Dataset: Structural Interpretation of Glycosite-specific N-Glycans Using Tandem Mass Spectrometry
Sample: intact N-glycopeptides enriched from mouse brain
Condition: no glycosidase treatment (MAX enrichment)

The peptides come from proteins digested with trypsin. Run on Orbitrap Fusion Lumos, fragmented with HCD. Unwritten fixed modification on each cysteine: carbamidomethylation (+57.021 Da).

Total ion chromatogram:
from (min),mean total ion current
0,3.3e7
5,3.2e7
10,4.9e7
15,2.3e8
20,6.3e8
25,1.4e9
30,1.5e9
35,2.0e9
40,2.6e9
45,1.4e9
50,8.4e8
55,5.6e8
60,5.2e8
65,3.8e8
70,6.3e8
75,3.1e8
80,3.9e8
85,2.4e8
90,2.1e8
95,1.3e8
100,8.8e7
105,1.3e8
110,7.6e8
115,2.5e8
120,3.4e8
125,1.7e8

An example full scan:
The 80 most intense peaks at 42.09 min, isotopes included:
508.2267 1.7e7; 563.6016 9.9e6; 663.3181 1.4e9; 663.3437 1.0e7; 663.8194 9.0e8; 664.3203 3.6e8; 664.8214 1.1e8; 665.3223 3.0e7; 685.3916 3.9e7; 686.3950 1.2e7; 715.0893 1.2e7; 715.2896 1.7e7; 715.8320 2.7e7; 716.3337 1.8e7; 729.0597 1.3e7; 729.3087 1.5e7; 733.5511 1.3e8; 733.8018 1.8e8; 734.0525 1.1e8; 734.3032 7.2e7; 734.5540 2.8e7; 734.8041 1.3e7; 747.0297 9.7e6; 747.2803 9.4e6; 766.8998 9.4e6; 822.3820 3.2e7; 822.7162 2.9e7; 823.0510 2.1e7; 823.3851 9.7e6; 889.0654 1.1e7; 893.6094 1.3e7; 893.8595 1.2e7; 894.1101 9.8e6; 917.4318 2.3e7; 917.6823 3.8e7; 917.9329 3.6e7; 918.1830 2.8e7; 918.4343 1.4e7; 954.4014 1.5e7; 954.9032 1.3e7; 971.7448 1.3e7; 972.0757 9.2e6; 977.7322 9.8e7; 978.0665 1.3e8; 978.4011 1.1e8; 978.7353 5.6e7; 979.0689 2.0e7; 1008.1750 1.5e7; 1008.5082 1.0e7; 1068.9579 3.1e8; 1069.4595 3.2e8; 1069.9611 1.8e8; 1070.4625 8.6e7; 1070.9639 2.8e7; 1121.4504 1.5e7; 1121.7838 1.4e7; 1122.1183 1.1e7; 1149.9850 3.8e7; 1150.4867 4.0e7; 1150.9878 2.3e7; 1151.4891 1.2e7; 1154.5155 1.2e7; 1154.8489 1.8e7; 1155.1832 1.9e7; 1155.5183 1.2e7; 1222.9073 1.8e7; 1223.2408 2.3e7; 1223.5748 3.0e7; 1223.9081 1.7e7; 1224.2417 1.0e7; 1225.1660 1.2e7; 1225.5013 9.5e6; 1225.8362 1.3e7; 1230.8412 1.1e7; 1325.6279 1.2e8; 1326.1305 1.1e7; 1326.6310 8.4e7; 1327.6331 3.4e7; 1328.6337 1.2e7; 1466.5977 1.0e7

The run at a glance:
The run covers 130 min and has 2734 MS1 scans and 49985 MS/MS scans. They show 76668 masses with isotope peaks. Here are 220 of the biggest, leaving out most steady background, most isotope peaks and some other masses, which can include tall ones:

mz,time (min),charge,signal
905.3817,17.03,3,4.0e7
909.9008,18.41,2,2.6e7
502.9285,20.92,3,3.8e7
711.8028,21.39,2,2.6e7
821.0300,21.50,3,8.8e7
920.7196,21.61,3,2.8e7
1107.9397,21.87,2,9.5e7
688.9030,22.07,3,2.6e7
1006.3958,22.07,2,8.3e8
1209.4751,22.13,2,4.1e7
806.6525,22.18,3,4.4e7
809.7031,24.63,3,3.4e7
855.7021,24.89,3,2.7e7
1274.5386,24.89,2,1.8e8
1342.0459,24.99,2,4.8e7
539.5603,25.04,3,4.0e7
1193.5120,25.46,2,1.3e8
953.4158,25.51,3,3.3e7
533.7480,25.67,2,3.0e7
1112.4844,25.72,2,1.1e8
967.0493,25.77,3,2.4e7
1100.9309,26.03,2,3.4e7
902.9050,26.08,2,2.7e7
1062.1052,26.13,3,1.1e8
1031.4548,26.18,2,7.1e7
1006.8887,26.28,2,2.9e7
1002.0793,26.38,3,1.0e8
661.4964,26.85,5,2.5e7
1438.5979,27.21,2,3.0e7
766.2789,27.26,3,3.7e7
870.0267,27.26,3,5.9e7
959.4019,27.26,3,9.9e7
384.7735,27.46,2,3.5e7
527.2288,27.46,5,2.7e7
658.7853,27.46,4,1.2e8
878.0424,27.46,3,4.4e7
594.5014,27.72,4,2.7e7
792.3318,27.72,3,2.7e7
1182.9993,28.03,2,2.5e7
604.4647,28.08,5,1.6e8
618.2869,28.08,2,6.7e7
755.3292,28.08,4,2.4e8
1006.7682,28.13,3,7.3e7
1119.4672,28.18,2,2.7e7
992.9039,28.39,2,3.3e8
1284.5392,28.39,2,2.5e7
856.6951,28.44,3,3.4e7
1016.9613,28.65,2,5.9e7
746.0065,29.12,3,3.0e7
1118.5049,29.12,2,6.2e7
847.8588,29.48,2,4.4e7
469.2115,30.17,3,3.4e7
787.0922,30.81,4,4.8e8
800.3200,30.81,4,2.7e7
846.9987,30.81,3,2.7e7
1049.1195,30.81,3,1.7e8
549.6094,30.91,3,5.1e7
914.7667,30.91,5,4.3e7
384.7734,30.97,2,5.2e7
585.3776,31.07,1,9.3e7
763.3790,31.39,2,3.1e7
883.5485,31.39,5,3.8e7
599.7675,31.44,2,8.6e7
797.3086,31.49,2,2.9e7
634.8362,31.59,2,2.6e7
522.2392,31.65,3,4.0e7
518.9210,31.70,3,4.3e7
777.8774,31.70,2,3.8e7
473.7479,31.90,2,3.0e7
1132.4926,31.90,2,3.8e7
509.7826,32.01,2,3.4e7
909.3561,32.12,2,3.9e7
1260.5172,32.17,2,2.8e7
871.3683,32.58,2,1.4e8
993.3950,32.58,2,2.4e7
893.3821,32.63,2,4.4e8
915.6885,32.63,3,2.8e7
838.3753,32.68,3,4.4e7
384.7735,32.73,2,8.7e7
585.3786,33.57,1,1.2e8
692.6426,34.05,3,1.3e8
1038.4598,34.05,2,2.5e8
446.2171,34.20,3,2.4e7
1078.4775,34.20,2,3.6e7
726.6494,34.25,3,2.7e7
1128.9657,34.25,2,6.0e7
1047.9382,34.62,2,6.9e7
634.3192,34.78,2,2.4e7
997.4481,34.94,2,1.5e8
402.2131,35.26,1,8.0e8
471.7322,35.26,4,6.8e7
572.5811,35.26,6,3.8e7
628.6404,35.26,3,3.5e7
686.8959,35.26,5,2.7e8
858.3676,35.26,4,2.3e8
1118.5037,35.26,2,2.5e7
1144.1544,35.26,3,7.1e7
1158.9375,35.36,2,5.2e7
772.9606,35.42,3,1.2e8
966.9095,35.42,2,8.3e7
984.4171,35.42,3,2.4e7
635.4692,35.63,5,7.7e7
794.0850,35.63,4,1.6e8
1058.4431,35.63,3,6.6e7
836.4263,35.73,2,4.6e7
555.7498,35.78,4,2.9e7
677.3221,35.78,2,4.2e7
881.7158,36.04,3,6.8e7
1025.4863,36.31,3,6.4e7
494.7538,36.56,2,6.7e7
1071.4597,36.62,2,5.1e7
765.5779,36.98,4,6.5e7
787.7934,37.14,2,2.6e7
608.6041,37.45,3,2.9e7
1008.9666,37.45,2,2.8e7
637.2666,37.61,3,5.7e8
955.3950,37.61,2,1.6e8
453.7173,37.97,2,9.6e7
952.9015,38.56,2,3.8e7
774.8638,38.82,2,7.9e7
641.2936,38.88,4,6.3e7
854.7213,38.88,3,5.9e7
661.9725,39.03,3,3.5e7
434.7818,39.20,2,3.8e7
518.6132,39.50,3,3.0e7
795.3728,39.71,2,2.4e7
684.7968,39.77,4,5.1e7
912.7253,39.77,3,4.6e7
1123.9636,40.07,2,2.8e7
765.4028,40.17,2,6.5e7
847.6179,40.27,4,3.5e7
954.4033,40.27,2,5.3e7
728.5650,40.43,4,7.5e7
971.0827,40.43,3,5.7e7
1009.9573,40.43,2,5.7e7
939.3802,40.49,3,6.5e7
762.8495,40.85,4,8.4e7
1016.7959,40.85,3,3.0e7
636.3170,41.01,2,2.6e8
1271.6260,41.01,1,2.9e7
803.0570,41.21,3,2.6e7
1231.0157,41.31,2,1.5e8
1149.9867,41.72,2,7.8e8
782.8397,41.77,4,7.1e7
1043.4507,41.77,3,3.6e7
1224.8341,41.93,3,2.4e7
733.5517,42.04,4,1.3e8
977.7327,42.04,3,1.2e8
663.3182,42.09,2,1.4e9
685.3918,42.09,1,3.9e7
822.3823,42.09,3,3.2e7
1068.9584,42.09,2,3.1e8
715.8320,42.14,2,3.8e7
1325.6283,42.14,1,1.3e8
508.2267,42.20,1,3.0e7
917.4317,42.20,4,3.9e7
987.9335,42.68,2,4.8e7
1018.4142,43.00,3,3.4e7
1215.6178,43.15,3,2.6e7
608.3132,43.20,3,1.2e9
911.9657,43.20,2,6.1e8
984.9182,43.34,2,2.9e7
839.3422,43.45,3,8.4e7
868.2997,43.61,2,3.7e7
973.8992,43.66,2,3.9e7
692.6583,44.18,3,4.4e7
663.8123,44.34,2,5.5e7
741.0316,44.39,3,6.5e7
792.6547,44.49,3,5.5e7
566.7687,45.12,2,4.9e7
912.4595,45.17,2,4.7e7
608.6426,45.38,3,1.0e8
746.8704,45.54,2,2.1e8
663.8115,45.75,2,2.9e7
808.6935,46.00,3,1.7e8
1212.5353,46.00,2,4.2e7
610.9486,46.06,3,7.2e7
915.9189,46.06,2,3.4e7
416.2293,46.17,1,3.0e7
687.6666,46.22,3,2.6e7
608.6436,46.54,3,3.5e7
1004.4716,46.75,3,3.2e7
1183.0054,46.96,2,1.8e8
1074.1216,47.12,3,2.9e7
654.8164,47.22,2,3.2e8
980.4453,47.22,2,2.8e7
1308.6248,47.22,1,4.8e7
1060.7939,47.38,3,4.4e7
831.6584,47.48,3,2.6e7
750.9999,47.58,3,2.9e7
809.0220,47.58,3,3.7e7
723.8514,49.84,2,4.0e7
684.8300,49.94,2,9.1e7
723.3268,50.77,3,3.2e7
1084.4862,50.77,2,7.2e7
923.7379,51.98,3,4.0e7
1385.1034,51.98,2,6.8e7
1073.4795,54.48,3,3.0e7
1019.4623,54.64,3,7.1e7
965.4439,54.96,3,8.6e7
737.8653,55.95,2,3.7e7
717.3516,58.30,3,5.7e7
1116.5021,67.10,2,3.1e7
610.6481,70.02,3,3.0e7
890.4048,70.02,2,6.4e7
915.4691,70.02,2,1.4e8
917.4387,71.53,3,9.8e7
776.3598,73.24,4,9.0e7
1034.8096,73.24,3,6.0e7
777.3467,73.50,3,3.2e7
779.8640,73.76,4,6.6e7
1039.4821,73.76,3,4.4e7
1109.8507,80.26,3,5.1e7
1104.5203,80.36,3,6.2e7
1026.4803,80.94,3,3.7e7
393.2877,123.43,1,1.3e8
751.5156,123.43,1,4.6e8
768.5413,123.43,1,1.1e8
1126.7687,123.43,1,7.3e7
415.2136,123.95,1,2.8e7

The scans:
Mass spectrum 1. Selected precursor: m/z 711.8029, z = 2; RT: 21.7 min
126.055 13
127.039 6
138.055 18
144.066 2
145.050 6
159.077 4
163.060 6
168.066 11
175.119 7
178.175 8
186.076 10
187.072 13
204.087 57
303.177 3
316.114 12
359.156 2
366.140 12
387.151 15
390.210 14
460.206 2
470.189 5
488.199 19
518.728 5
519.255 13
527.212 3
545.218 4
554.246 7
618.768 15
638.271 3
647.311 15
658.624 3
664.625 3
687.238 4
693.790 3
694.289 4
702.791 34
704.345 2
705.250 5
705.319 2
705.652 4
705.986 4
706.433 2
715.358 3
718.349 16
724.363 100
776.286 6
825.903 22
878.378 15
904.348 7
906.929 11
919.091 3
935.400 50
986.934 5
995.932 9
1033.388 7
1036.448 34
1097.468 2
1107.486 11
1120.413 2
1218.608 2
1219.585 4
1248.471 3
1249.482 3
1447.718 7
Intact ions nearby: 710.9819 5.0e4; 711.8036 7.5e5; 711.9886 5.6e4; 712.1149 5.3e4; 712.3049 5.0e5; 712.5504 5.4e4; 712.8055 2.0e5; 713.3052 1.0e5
Putative peptide: GEEATGCAQESQR [99%]
Peak identities: 175.12: y1+, 303.18: y2+, 390.21: y3+, 519.26: y4+, 647.31: y5+, 718.35: y6+, 878.38: y7+, 935.40: y8+, 1036.45: y9+, 518.73: y9++, 1107.49: y10+, 554.25: y10++, 618.77: y11++, 187.07: b2+, 316.11: b3+, 387.15: b4+, 488.20: b5+, 545.22: b6+, 705.25: b7+, 776.29: b8+, 904.35: b9+, 1033.39: b10+, 1120.41: b11+, 1248.47: b12+, 470.19: b5-H2O+, 527.21: b6-H2O+, 687.24: b7-H2O+, 159.08: a2+, 359.16: a4+, 460.21: a5+, 702.79: parent-H2O++, 1249.48: b12+ M+1

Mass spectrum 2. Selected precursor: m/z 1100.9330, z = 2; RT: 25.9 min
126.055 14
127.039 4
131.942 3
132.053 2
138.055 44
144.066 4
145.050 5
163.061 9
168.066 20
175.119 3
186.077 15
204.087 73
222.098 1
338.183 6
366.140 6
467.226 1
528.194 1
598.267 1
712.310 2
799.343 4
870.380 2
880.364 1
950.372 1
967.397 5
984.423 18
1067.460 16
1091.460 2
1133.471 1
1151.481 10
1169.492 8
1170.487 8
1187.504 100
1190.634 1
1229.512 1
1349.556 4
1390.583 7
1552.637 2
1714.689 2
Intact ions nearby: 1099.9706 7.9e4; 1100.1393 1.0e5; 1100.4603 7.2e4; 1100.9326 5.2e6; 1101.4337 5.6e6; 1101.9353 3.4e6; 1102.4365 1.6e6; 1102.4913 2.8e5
Putative peptide: NASNMEYR carrying about 1216 Da of N-glycan of unsettled composition [90%]
Peak identities: 175.12: y1+, 338.18: y2+, 467.23: y3+, 598.27: y4+, 712.31: y5+, 799.34: y6+, 870.38: y7+, 138.06: HexNAc fragment, 144.07: HexNAc fragment, 168.07: HexNAc-2H2O, 186.08: HexNAc-H2O, 204.09: HexNAc, 366.14: HexHexNAc, 528.19: Hex2HexNAc, 984.42: Y0+, 1187.50: Y1+, 1390.58: Y2+, 1552.64: Y3+, 1714.69: Y4+

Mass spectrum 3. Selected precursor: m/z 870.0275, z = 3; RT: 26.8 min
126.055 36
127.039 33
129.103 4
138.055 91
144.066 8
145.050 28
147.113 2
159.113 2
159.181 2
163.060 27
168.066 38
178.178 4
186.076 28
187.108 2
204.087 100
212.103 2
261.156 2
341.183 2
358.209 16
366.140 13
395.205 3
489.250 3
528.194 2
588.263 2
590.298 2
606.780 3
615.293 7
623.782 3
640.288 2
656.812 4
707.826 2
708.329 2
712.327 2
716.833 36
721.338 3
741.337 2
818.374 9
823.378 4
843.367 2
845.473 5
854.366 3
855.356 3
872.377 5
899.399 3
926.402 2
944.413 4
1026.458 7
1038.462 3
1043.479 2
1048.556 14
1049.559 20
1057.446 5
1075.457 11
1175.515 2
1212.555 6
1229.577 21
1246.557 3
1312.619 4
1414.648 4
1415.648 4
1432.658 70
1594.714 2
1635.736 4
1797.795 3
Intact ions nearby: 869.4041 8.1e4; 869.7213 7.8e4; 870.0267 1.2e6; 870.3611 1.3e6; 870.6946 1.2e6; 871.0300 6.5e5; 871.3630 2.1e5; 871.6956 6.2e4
Putative peptide: SVAHN(HexNAc2Hex6)MTMPNK [90%]
Peak identities: 147.11: y1+, 261.16: y2+, 358.21: y3+, 489.25: y4+, 590.30: y5+, 721.34: y6+, 1043.48: y9+, 187.11: b2+, 395.21: b4+, 640.29: b6+, 741.34: b7+, 872.38: b8+, 129.10: y1-H2O+, 341.18: y3-NH3+, 1026.46: y9-NH3+, 854.37: b8-H2O+, 855.36: b8-NH3+, 159.11: a2+, 138.06: HexNAc fragment, 144.07: HexNAc fragment, 168.07: HexNAc-2H2O, 186.08: HexNAc-H2O, 204.09: HexNAc, 366.14: HexHexNAc, 528.19: Hex2HexNAc, 615.29: Y0++, 716.83: Y1++, 818.37: Y2++, 899.40: Y3++, 1229.58: Y0+, 1432.66: Y1+, 1635.74: Y2+, 1797.80: Y3+, 212.10: internal PN

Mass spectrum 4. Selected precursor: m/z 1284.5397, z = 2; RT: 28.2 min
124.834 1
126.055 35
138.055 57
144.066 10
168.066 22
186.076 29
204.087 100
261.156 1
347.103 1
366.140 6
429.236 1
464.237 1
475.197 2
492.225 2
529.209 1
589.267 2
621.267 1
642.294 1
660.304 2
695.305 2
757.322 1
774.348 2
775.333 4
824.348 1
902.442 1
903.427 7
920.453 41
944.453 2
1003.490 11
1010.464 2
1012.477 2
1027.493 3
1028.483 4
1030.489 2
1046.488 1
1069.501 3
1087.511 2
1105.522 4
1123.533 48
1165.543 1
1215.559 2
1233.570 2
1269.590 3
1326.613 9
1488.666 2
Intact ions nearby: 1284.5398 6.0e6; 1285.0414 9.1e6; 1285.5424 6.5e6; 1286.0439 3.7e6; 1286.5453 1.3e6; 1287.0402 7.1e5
Putative peptide: LSVECAN(HexNAc5Hex3Fuc1)K [90%]
Peak identities: 261.16: y2+, 492.23: y4+, 621.27: y5+, 429.24: b4+, 589.27: b5+, 660.30: b6+, 774.35: b7+, 475.20: y4-NH3+, 642.29: b6-H2O+, 757.32: b7-NH3+, 138.06: HexNAc fragment, 144.07: HexNAc fragment, 168.07: HexNAc-2H2O, 186.08: HexNAc-H2O, 204.09: HexNAc, 366.14: HexHexNAc, 920.45: Y0+, 1123.53: Y1+, 1269.59: Y1+Fuc+, 1326.61: Y2+, 1488.67: Y3+

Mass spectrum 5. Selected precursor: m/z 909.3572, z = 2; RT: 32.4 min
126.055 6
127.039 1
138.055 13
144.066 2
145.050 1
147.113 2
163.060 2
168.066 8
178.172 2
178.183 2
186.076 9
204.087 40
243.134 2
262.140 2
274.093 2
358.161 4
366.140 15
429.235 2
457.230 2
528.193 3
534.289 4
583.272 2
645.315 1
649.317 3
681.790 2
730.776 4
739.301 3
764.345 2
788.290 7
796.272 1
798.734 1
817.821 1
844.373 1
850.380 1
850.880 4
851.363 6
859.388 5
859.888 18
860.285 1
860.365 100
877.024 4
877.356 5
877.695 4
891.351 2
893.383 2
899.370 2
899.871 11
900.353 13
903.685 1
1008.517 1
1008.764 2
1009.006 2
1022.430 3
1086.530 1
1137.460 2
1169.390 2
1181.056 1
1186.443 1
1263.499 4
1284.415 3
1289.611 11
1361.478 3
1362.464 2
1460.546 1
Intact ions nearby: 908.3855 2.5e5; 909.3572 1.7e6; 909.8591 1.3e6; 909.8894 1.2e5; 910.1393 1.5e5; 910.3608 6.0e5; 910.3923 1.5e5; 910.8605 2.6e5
Putative peptide: IEDVGS(ph)DEEDDSGKDK [98%]
Peak identities: 147.11: y1+, 262.14: y2+, 534.29: y5+, 649.32: y6+, 764.35: y7+, 893.38: y8+, 1022.43: y9+, 1137.46: y10+, 1361.48: y12+, 1460.55: y13+, 730.78: y13++, 788.29: y14++, 243.13: b2+, 358.16: b3+, 457.23: b4+, 796.27: b7+, 1169.39: b10+, 1284.42: b11+, 1263.50: y12-H3PO4+, 681.79: y13-H3PO4++, 739.30: y14-H3PO4++, 583.27: b6-H3PO4+, 1186.44: b11-H3PO4+, 429.24: a4+, 860.37: parent-H3PO4++, 900.35: parent-H2O++

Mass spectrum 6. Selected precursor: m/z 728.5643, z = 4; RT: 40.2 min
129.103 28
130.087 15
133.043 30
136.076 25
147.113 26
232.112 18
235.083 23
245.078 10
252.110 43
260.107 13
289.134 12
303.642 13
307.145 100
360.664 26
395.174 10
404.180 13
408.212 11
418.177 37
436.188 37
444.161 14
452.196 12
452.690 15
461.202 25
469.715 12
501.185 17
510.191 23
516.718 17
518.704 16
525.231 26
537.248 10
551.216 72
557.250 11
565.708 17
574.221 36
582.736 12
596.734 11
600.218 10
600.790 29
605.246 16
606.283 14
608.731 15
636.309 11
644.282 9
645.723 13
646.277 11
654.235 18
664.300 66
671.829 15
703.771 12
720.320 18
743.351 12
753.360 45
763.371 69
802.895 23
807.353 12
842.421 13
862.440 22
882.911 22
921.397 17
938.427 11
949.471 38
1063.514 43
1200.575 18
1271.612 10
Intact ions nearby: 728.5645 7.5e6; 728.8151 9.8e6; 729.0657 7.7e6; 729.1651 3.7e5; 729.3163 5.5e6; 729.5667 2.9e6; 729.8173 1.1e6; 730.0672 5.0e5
Putative peptide: NHRES(ph)NSNQCVYAAHNSVVIDECK [90%]; alternatively NHRES(ph)NSNQCVYAAHNSVIVDECK [5%]
Different peptides fit this precursor.
Peak identities, taking the likeliest candidate: 147.11: y1+, 307.15: y2+, 436.19: y3+, 551.22: y4+, 664.30: y5+, 763.37: y6+, 862.44: y7+, 949.47: y8+, 1063.51: y9+, 1200.58: y10+, 600.79: y10++, 1271.61: y11+, 636.31: y11++, 671.83: y12++, 753.36: y13++, 802.90: y14++, 882.91: y15++, 252.11: b2+, 408.21: b3+, 510.19: b8++, 574.22: b9++, 654.24: b10++, 703.77: b11++, 129.10: y1-H2O+, 130.09: y1-NH3+, 289.13: y2-H2O+, 418.18: y3-H2O+, 938.43: y16-NH3++, 235.08: b2-NH3+, 606.28: b5-H3PO4+, 303.64: b5-H3PO4++, 720.32: b6-H3PO4+, 360.66: b6-H3PO4++, 807.35: b7-H3PO4+, 404.18: b7-H3PO4++, 444.16: b7-H2O++, 921.40: b8-H3PO4+, 461.20: b8-H3PO4++, 501.19: b8-H2O++, 525.23: b9-H3PO4++, 565.71: b9-NH3++, 605.25: b10-H3PO4++, 645.72: b10-NH3++, 232.11: internal CV-CO, 245.08: internal DE, 260.11: internal CV, 133.04: imm C(cam), 136.08: imm Y

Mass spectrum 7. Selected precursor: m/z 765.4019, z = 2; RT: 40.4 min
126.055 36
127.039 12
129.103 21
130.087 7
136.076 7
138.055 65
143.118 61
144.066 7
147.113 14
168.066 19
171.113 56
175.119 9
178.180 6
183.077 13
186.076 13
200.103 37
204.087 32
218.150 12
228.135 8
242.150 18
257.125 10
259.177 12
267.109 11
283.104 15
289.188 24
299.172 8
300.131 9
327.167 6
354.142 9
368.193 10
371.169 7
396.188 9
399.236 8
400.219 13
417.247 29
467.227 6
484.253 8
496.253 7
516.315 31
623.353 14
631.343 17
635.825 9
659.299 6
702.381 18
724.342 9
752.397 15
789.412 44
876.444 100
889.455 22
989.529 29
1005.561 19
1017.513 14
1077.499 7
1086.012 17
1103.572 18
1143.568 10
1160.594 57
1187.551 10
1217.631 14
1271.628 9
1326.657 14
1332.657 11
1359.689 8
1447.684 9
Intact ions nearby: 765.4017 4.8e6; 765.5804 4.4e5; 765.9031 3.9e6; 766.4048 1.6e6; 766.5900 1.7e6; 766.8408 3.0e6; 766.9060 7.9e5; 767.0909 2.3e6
Putative peptide: AVAQGNLSSADVQAAK [99%]
Peak identities: 147.11: y1+, 218.15: y2+, 289.19: y3+, 417.25: y4+, 516.32: y5+, 631.34: y6+, 702.38: y7+, 789.41: y8+, 876.44: y9+, 989.53: y10+, 1103.57: y11+, 1160.59: y12+, 1359.69: y14+, 171.11: b2+, 242.15: b3+, 129.10: y1-H2O+, 130.09: y1-NH3+, 399.24: y4-H2O+, 400.22: y4-NH3+, 1143.57: y12-NH3+, 1271.63: y13-NH3+, 635.83: y13-H2O++, 143.12: a2+, 200.10: internal AQ, 228.14: internal NL, 257.13: internal AQG, 299.17: internal VAQ, 300.13: internal QGN, 371.17: internal AQGN

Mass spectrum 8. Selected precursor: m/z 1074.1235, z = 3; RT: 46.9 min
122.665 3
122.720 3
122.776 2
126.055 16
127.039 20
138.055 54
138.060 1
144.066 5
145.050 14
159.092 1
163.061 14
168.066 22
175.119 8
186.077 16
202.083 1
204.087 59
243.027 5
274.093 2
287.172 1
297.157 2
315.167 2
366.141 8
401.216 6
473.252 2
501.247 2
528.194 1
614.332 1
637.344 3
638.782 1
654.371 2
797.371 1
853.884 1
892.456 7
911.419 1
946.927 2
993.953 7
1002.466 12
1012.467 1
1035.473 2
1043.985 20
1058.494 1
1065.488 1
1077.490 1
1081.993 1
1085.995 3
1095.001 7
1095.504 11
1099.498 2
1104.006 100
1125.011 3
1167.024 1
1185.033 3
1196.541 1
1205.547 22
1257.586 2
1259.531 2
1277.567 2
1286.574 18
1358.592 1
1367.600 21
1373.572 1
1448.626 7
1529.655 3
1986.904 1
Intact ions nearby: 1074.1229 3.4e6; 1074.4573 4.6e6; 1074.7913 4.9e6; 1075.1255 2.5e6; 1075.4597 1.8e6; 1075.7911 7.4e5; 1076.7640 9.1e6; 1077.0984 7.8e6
Putative peptide: GGSLWLN(HexNAc2Hex5)CSTNCPRPER [90%]
Peak identities: 175.12: y1+, 401.22: y3+, 654.37: y5+, 638.78: y10++, 202.08: b3+, 315.17: b4+, 501.25: b5+, 614.33: b6+, 637.34: y5-NH3+, 797.37: y6-NH3+, 911.42: y7-NH3+, 1012.47: y8-NH3+, 1099.50: y9-NH3+, 1259.53: y10-NH3+, 1373.57: y11-NH3+, 297.16: b4-H2O+, 287.17: a4+, 473.25: a5+, 138.06: HexNAc fragment, 144.07: HexNAc fragment, 168.07: HexNAc-2H2O, 186.08: HexNAc-H2O, 204.09: HexNAc, 366.14: HexHexNAc, 528.19: Hex2HexNAc, 1002.47: Y0++, 1104.01: Y1++, 1205.55: Y2++, 1286.57: Y3++, 1367.60: Y4++, 1448.63: Y5++, 159.09: imm W

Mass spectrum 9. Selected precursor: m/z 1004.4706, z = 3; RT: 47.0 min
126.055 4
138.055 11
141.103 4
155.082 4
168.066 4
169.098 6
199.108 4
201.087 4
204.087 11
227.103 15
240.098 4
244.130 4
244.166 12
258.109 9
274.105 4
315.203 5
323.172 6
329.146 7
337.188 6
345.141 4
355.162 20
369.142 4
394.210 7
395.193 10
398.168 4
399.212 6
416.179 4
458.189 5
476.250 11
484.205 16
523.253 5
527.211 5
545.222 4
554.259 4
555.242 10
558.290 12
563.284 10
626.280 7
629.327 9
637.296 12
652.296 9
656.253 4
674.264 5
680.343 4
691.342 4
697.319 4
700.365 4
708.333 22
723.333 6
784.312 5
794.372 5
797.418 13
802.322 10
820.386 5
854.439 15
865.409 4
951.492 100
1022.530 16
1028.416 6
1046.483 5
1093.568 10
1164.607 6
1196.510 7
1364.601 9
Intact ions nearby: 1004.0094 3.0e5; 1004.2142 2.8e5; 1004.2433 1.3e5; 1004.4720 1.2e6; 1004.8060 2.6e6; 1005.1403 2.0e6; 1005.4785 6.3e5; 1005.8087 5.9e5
Putative peptide: SEGAAEEQPEPAPAPEQEAAAPGPAAGGEAPK [99%]
Peak identities: 244.17: y2+, 315.20: y3+, 558.29: y6+, 629.33: y7+, 700.37: y8+, 797.42: y9+, 399.21: y9++, 854.44: y10+, 951.49: y11+, 476.25: y11++, 1022.53: y12+, 1093.57: y13+, 1164.61: y14+, 274.11: b3+, 345.14: b4+, 416.18: b5+, 545.22: b6+, 674.26: b7+, 802.32: b8+, 1028.42: b10+, 1196.51: b12+, 1364.60: b14+, 398.17: b5-H2O+, 527.21: b6-H2O+, 656.25: b7-H2O+, 784.31: b8-H2O+, 141.10: internal PA-CO, 155.08: internal PG, 169.10: internal PA, 199.11: internal PE-CO, 201.09: internal AE, 227.10: internal PE, 240.10: internal EQ-H2O, 258.11: internal EQ, 323.17: internal APGP, 329.15: internal QEA, 337.19: internal PAPA, 355.16: internal EQP, 394.21: internal PGPAA, 395.19: internal PEPA, 458.19: internal AEEQ, 484.21: internal EEQP, 523.25: internal PAPEQ, 555.24: internal PEQEA, 563.28: internal PEPAPA, 626.28: internal PEQEAA, 652.30: internal PAPEQE

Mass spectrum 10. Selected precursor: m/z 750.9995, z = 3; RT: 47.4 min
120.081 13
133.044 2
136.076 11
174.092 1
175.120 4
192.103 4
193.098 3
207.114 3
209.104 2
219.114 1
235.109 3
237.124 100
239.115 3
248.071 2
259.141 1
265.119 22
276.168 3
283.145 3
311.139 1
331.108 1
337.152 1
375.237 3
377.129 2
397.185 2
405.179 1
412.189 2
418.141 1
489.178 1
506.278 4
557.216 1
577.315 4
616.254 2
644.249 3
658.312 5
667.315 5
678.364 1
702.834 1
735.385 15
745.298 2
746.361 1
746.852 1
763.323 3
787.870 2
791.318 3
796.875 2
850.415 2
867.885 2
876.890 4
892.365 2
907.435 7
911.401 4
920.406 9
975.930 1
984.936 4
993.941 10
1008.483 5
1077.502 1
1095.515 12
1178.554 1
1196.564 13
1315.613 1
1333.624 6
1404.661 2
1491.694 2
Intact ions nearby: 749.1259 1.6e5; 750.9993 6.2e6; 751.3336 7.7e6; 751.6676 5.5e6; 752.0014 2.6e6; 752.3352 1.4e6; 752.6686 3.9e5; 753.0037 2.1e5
Putative peptide: TYFSCTSAHTSTGDGTAMVTR [99%]
Peak identities: 175.12: y1+, 276.17: y2+, 375.24: y3+, 506.28: y4+, 577.32: y5+, 678.36: y6+, 735.39: y7+, 850.42: y8+, 907.44: y9+, 1008.48: y10+, 1095.52: y11+, 1196.56: y12+, 1333.62: y13+, 667.32: y13++, 1404.66: y14+, 702.83: y14++, 1491.69: y15+, 796.88: y16++, 876.89: y17++, 920.41: y18++, 993.94: y19++, 265.12: b2+, 412.19: b3+, 259.14: y2-NH3+, 1077.50: y11-H2O+, 1178.55: y12-H2O+, 1315.61: y13-H2O+, 658.31: y13-H2O++, 787.87: y16-H2O++, 867.89: y17-H2O++, 911.40: y18-H2O++, 984.94: y19-H2O++, 237.12: a2+, 207.11: internal FS-CO, 209.10: internal AH, 235.11: internal FS, 239.12: internal HT, 248.07: internal SC, 283.15: internal YF-CO, 311.14: internal YF, 397.19: internal TSAH, 120.08: imm F, 133.04: imm C(cam), 136.08: imm Y

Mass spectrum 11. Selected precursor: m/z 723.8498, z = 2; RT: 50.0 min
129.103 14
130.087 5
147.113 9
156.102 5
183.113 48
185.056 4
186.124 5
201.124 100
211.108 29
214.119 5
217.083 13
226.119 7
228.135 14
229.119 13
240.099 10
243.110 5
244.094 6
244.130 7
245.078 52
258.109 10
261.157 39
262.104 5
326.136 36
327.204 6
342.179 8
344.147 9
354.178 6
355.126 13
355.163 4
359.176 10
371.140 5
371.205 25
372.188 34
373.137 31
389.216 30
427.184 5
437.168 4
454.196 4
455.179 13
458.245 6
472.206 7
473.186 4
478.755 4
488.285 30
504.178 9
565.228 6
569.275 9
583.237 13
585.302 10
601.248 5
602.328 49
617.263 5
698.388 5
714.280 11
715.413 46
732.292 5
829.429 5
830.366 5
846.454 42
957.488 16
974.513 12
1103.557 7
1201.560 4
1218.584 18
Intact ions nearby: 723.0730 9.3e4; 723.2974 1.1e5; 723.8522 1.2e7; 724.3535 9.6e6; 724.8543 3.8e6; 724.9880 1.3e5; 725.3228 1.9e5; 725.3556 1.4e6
Putative peptide: EVDEQMLNVQNK [99%]
Peak identities: 147.11: y1+, 261.16: y2+, 389.22: y3+, 488.29: y4+, 602.33: y5+, 715.41: y6+, 846.45: y7+, 974.51: y8+, 1103.56: y9+, 1218.58: y10+, 229.12: b2+, 344.15: b3+, 473.19: b4+, 601.25: b5+, 732.29: b6+, 129.10: y1-H2O+, 130.09: y1-NH3+, 244.13: y2-NH3+, 371.21: y3-H2O+, 372.19: y3-NH3+, 585.30: y5-NH3+, 698.39: y6-NH3+, 829.43: y7-NH3+, 957.49: y8-NH3+, 1201.56: y10-NH3+, 211.11: b2-H2O+, 326.14: b3-H2O+, 455.18: b4-H2O+, 583.24: b5-H2O+, 714.28: b6-H2O+, 201.12: a2+, 186.12: internal NV-CO, 214.12: internal NV, 217.08: internal DE-CO, 228.14: internal LN, 240.10: internal EQ-H2O, 243.11: internal QN, 245.08: internal DE, 258.11: internal EQ, 327.20: internal LNV, 342.18: internal NVQ, 355.13: internal DEQ-H2O, 359.18: internal MLN, 373.14: internal DEQ, 458.25: internal MLNV, 472.21: internal VDEQ, 504.18: internal DEQM

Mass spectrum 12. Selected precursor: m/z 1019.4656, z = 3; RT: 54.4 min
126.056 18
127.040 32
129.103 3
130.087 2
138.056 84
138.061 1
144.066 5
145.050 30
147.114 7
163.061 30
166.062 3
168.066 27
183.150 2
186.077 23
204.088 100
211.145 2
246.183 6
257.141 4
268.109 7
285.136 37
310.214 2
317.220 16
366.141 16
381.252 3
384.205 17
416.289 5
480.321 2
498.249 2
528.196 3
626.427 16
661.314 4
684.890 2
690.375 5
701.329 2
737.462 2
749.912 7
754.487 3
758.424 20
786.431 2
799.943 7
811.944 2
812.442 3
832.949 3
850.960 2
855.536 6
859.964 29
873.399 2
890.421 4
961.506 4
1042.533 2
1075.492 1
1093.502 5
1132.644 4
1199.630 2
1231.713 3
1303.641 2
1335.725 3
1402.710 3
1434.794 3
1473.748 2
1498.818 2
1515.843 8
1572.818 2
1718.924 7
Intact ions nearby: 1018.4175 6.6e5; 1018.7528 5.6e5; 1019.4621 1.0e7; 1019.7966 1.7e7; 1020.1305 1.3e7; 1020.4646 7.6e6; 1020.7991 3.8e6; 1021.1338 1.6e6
Putative peptide: FHVNYTQPLVAVK, glycosylated (about 1541 Da of glycan, composition uncertain) [90%]
Peak identities: 147.11: y1+, 246.18: y2+, 317.22: y3+, 416.29: y4+, 626.43: y6+, 754.49: y7+, 855.54: y8+, 1132.64: y10+, 1231.71: y11+, 684.89: y12++, 285.14: b2+, 384.21: b3+, 498.25: b4+, 661.31: b5+, 890.42: b7+, 1199.63: b10+, 129.10: y1-H2O+, 130.09: y1-NH3+, 737.46: y7-NH3+, 873.40: b7-NH3+, 257.14: a2+, 138.06: HexNAc fragment, 144.07: HexNAc fragment, 168.07: HexNAc-2H2O, 186.08: HexNAc-H2O, 204.09: HexNAc, 366.14: HexHexNAc, 528.20: Hex2HexNAc, 758.42: Y0++, 859.96: Y1++, 961.51: Y2++, 1042.53: Y3++, 1515.84: Y0+, 1718.92: Y1+, 183.15: internal PL-CO, 211.15: internal PL, 310.21: internal PLV, 381.25: internal PLVA, 480.32: internal PLVAV

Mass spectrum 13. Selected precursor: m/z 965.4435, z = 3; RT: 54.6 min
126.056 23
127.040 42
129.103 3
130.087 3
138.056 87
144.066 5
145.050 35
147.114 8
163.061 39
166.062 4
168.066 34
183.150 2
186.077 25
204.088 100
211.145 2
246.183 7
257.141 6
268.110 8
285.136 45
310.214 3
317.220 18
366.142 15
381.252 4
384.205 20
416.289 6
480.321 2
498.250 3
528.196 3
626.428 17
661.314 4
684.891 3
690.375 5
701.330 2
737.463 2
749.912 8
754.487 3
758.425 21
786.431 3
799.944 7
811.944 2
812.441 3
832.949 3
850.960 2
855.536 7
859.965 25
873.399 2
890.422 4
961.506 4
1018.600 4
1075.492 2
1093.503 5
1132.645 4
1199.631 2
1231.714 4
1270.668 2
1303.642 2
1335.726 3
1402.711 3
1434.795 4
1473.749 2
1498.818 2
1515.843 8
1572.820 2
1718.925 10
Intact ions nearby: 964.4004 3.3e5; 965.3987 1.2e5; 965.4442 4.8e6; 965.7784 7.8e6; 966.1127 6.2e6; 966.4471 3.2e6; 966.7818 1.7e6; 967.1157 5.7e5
Putative peptide: NYM(ox)SNPSYNYEIVNRASLACGPMVK [60%]
Peak identities: 147.11: y1+, 246.18: y2+, 1303.64: y12+, 1402.71: y13+, 1515.84: y14+, 758.43: y14++, 961.51: y17++, 129.10: y1-H2O+, 130.09: y1-NH3+, 1498.82: y14-NH3+, 749.91: y14-NH3++, 1093.50: b19-H2O++

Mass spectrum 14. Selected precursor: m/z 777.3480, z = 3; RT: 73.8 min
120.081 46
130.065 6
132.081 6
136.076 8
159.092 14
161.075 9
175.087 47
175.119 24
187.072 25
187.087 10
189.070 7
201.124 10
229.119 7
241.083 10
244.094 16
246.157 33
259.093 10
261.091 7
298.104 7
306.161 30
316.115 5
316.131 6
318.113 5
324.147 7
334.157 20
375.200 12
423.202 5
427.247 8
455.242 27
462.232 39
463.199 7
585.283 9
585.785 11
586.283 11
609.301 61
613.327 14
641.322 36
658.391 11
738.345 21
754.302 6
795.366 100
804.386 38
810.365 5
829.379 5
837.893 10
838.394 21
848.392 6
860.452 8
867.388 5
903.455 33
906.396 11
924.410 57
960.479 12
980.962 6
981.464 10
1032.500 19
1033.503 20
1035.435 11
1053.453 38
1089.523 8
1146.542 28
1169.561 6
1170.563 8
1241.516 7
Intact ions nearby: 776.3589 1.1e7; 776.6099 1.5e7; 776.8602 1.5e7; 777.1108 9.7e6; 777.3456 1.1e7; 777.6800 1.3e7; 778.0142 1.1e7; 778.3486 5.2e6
Putative peptide: AFVHWYVGEGMEEGEFSEAR [99%]
Peak identities: 175.12: y1+, 246.16: y2+, 375.20: y3+, 462.23: y4+, 609.30: y5+, 738.35: y6+, 795.37: y7+, 924.41: y8+, 1053.45: y9+, 1241.52: y11+, 455.24: b4+, 641.32: b5+, 804.39: b6+, 903.46: b7+, 960.48: b8+, 1089.52: b9+, 1146.54: b10+, 906.40: y8-H2O+, 1035.44: y9-H2O+, 427.25: a4+, 613.33: a5+, 161.08: internal GM-CO, 187.07: internal GE, 189.07: internal GM, 241.08: internal EE-H2O, 244.09: internal GEG, 259.09: internal EE, 261.09: internal ME, 298.10: internal EEG-H2O, 316.12: internal EEG, 318.11: internal EGM, 324.15: internal HW, 586.28: internal VHWY, 120.08: imm F, 136.08: imm Y, 159.09: imm W
Probable co-eluting peptide: FWEVISDEHGIDPTGSYHGDSDLQLER [z=4] - 334.16: b2+, 463.20: b3+, 658.39: y5+, 860.45: y7+, 1032.50: y9+, 1169.56: y10+

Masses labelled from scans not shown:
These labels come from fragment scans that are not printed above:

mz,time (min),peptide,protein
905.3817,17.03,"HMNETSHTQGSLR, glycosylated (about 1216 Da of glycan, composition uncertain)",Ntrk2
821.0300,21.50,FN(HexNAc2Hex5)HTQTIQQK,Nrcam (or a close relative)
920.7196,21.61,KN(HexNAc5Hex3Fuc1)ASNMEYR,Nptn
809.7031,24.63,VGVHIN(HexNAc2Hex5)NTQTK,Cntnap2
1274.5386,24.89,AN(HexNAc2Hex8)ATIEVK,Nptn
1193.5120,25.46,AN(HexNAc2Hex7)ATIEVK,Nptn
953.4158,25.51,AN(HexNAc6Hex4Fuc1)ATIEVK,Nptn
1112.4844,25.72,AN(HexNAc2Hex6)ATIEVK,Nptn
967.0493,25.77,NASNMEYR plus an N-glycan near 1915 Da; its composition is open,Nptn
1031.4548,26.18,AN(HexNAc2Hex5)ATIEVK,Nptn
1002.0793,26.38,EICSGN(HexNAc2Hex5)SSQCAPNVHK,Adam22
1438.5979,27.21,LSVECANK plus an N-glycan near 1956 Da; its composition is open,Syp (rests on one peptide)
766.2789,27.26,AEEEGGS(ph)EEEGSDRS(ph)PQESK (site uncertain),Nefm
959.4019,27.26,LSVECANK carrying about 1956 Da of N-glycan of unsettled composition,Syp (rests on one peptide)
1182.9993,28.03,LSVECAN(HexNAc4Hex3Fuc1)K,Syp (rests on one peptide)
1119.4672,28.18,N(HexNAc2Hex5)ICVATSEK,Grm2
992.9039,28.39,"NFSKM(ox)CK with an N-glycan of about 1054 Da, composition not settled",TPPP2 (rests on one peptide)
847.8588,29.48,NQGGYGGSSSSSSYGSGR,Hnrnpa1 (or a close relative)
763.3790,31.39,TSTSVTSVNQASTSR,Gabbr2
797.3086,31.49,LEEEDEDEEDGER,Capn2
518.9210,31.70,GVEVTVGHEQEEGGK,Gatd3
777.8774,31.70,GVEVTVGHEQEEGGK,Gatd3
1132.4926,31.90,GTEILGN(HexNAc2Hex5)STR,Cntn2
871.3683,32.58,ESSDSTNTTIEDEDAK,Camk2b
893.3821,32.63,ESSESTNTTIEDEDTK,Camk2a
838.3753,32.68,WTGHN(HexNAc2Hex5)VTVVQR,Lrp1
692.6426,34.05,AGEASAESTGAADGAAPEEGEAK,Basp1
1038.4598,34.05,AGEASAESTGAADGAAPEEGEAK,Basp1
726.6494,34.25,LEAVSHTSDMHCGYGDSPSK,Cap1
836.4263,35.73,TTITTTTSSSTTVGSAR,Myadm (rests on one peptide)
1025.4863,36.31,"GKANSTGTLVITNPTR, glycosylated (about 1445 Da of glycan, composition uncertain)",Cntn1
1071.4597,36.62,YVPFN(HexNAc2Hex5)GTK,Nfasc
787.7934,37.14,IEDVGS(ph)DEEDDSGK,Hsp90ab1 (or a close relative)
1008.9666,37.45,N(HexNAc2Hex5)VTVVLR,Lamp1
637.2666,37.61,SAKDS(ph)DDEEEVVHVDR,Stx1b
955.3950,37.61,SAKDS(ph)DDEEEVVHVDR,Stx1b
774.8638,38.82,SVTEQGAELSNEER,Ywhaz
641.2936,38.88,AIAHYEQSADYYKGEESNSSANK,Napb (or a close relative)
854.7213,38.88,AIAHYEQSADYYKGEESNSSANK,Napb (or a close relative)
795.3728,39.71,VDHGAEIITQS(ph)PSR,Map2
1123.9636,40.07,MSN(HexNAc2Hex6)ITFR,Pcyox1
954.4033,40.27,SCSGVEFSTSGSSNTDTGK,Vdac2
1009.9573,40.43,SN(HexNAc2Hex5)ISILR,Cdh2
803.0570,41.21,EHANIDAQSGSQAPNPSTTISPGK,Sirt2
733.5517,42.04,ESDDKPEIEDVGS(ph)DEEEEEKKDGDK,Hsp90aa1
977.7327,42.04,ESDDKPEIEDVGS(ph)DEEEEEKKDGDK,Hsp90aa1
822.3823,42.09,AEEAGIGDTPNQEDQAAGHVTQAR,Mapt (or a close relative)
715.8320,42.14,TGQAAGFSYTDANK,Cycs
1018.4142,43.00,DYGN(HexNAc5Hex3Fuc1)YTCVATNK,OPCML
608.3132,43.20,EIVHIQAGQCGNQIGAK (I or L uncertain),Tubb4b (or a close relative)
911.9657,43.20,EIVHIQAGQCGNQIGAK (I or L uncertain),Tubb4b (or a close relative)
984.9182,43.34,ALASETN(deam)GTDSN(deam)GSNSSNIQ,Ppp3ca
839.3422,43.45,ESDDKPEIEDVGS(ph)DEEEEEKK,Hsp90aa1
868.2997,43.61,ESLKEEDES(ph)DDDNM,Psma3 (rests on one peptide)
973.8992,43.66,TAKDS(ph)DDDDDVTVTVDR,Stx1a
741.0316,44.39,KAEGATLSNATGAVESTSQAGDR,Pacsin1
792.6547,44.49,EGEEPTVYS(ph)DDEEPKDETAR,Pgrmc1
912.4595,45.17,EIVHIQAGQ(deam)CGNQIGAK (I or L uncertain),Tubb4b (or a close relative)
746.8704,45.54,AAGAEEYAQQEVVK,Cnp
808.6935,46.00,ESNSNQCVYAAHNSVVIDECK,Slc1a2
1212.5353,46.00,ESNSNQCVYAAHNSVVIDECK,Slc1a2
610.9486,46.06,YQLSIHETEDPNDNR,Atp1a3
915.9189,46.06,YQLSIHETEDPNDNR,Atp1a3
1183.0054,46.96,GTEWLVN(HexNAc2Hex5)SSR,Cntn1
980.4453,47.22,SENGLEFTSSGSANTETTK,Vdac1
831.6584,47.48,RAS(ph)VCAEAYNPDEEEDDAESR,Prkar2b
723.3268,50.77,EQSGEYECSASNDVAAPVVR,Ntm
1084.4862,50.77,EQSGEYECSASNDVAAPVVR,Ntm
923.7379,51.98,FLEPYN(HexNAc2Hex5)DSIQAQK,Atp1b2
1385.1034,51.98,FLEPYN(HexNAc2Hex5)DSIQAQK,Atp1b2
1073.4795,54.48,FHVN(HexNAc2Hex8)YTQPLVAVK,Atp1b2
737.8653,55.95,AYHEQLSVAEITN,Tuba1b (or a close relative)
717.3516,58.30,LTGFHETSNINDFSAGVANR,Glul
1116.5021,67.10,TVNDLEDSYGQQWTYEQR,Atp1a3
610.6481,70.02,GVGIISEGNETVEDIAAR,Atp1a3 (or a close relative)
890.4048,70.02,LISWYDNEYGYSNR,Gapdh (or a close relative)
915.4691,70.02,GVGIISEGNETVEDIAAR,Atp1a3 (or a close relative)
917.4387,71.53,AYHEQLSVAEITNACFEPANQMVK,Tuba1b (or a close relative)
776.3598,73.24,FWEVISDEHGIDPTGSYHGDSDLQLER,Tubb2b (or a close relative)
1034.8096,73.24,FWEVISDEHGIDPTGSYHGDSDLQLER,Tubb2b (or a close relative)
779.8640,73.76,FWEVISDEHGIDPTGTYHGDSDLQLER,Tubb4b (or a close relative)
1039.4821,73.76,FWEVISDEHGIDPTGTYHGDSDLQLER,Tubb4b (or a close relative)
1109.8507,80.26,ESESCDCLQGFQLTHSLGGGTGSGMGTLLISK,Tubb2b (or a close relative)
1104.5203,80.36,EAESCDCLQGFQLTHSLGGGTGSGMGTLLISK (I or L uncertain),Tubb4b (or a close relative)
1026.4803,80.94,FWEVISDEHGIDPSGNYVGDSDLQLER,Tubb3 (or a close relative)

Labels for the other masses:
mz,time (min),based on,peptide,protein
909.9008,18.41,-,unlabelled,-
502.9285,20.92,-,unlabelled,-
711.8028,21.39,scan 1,GEEATGCAQESQR,Camkv
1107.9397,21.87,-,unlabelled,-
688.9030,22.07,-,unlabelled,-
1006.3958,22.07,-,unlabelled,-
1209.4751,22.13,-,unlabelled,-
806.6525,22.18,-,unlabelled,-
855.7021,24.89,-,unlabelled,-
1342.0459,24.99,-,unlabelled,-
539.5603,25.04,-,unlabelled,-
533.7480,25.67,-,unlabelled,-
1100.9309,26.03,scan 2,"NASNMEYR, glycosylated (about 1216 Da of glycan, composition uncertain)",Nptn
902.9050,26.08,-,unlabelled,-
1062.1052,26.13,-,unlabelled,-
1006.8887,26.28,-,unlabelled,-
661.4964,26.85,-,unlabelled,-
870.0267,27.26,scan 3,SVAHN(HexNAc2Hex6)MTMPNK,Gabra1 (or a close relative)
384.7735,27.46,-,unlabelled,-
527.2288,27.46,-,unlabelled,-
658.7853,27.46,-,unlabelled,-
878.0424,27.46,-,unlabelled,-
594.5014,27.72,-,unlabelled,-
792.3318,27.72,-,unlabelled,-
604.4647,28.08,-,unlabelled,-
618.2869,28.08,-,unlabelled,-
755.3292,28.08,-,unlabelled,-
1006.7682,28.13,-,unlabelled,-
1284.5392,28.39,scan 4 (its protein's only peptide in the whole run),LSVECAN(HexNAc5Hex3Fuc1)K,Syp (rests on one peptide)
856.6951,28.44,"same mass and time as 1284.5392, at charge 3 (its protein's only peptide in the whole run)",LSVECAN(HexNAc5Hex3Fuc1)K,Syp (rests on one peptide)
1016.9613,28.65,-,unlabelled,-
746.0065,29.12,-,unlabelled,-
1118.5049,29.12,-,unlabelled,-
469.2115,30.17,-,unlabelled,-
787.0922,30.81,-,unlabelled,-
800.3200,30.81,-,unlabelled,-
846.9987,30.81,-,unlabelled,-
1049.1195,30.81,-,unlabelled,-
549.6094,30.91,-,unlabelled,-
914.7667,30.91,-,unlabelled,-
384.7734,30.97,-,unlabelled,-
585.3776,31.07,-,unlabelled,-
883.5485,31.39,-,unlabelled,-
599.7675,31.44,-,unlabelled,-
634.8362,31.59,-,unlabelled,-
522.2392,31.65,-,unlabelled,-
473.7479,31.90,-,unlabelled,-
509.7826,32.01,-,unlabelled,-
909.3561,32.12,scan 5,IEDVGS(ph)DEEDDSGKDK,Hsp90ab1 (or a close relative)
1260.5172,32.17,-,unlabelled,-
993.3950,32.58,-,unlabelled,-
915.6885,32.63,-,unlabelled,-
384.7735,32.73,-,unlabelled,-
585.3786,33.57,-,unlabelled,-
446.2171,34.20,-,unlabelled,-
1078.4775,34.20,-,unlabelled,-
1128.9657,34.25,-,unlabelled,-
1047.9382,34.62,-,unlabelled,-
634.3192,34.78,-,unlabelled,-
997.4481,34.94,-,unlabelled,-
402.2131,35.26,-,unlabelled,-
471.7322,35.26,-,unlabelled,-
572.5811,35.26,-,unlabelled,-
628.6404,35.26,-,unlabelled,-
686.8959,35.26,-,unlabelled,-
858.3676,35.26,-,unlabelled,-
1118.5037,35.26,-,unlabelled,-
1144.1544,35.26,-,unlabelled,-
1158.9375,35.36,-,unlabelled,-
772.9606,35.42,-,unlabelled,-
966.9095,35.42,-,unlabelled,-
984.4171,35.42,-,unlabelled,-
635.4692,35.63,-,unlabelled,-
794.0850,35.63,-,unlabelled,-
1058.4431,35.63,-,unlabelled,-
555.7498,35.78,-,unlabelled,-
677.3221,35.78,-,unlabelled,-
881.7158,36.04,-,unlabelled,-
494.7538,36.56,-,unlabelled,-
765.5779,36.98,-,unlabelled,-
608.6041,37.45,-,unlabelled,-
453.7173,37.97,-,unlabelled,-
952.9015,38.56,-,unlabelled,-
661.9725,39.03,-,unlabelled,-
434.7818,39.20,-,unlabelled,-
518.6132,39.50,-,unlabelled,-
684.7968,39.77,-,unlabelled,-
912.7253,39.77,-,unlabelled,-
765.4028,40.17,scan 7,AVAQGNLSSADVQAAK,Uqcrc2
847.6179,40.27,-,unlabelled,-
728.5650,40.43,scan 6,NHRES(ph)NSNQCVYAAHNSVVIDECK,Slc1a2
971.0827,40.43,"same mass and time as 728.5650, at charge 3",NHRES(ph)NSNQCVYAAHNSVVIDECK,Slc1a2
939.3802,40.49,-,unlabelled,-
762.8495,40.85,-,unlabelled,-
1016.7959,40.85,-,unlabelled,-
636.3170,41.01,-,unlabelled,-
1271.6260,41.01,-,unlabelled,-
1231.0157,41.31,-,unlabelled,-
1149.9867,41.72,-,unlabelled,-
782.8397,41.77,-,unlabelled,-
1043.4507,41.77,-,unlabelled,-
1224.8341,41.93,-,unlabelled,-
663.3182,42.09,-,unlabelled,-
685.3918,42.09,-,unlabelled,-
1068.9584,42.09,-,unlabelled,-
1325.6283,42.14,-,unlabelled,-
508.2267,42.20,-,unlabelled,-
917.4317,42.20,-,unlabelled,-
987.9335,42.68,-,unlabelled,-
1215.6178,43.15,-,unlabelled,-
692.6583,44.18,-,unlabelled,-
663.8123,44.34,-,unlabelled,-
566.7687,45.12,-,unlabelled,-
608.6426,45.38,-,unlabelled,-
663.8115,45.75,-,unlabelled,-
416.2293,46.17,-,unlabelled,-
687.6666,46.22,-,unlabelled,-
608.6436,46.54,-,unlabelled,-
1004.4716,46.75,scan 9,SEGAAEEQPEPAPAPEQEAAAPGPAAGGEAPK,Basp1
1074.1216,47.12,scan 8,GGSLWLN(HexNAc2Hex5)CSTNCPRPER,Icam5
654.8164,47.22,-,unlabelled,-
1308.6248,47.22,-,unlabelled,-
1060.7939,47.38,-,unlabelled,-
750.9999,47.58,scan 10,TYFSCTSAHTSTGDGTAMVTR,Sdha
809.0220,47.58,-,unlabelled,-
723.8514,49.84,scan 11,EVDEQMLNVQNK,Tubb4b (or a close relative)
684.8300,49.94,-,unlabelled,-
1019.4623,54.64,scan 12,"FHVNYTQPLVAVK, glycosylated (about 1541 Da of glycan, composition uncertain)",Atp1b2
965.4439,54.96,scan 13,NYM(ox)SNPSYNYEIVNRASLACGPMVK (uncertain),"Dync1h1, if the peptide is right"
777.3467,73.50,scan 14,AFVHWYVGEGMEEGEFSEAR,Tuba1b (or a close relative)
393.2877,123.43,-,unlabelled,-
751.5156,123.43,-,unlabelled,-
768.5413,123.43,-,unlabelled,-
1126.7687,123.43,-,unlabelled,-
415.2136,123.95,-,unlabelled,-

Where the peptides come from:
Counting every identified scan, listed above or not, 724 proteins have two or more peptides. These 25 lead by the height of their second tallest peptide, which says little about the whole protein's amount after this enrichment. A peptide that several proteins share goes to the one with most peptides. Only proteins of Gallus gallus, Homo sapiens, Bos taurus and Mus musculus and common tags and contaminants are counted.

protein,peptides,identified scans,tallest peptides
"Heat shock protein HSP 90-alpha (Hsp90aa1, P07901)",12,49,1.3e8 8.4e7 1.3e7
"Excitatory amino acid transporter 2 (Slc1a2, P43006)",11,164,1.7e8 7.5e7 2.2e7
"Sodium/potassium-transporting ATPase subunit beta-2 (Atp1b2, P14231)",11,215,7.1e7 6.8e7 1.2e7
"Tubulin beta-4B chain (Tubb4b, P68372) (or a close relative)",42,661,6.1e8 6.6e7 6.2e7
"Contactin-1 (Cntn1, P12960)",14,189,1.8e8 6.4e7 9.8e6
"Tubulin beta-2B chain (Tubb2b, Q9CWF2) (or a close relative)",12,360,9.0e7 5.1e7 2.3e7
"Tubulin alpha-1B chain (Tuba1b, P05213) (or a close relative)",34,1107,9.8e7 3.7e7 3.2e7
"Sodium/potassium-transporting ATPase subunit alpha-3 (Atp1a3, Q6PIC6)",34,430,1.4e8 3.4e7 3.1e7
"Neuroplastin (Nptn, P97300)",7,233,1.8e8 3.4e7 2.8e7
"Endoplasmin (Hsp90b1, P08113)",8,36,4.8e7 3.4e7 1.4e7
"Brain acid soluble protein 1 (Basp1, Q91XV3)",13,189,2.5e8 3.2e7 2.2e7
"Heat shock protein HSP 90-beta (Hsp90ab1, P11499)",8,34,3.9e7 2.6e7 7.9e6
"Prenylcysteine oxidase 1 (Pcyox1, Q9CQF9)",6,18,2.8e7 2.5e7 3.5e6
"Fructose-bisphosphate aldolase A (Aldoa, P05064)",8,42,2.3e7 2.3e7 1.7e6
"Neurofilament heavy polypeptide (Nefh, P19246)",11,32,2.3e7 2.3e7 3.5e6
"Microtubule-associated protein 2 (Map2, P20357)",24,347,2.4e7 2.0e7 4.8e6
"Neurofilament medium polypeptide (Nefm, P08553)",20,162,3.7e7 2.0e7 1.9e7
"Tyrosine-protein phosphatase non-receptor type substrate 1 (Sirpa, P97797)",11,128,4.4e7 1.9e7 9.7e6
"A-type potassium channel modulatory protein DPP6 (Dpp6, Q9Z218)",7,51,1.8e7 1.8e7 1.8e6
"Syntaxin-1B (Stx1b, P61264)",9,32,1.6e8 1.8e7 1.5e7
"Myristoylated alanine-rich C-kinase substrate (Marcks, P26645)",7,58,2.7e7 1.7e7 1.3e7
"Non-selective voltage-gated ion channel VDAC1 (Vdac1, Q60932)",9,145,2.8e7 1.6e7 3.5e6
"Guanine nucleotide-binding protein G(i) subunit alpha-1 (Gnai1, B2RSH2)",6,10,2.2e7 1.6e7 9.6e5
"Cytochrome c, somatic (Cycs, P62897)",3,5,3.8e7 1.6e7 1.0e5
"Neurofascin (Nfasc, Q810U3)",13,53,5.1e7 1.4e7 9.9e6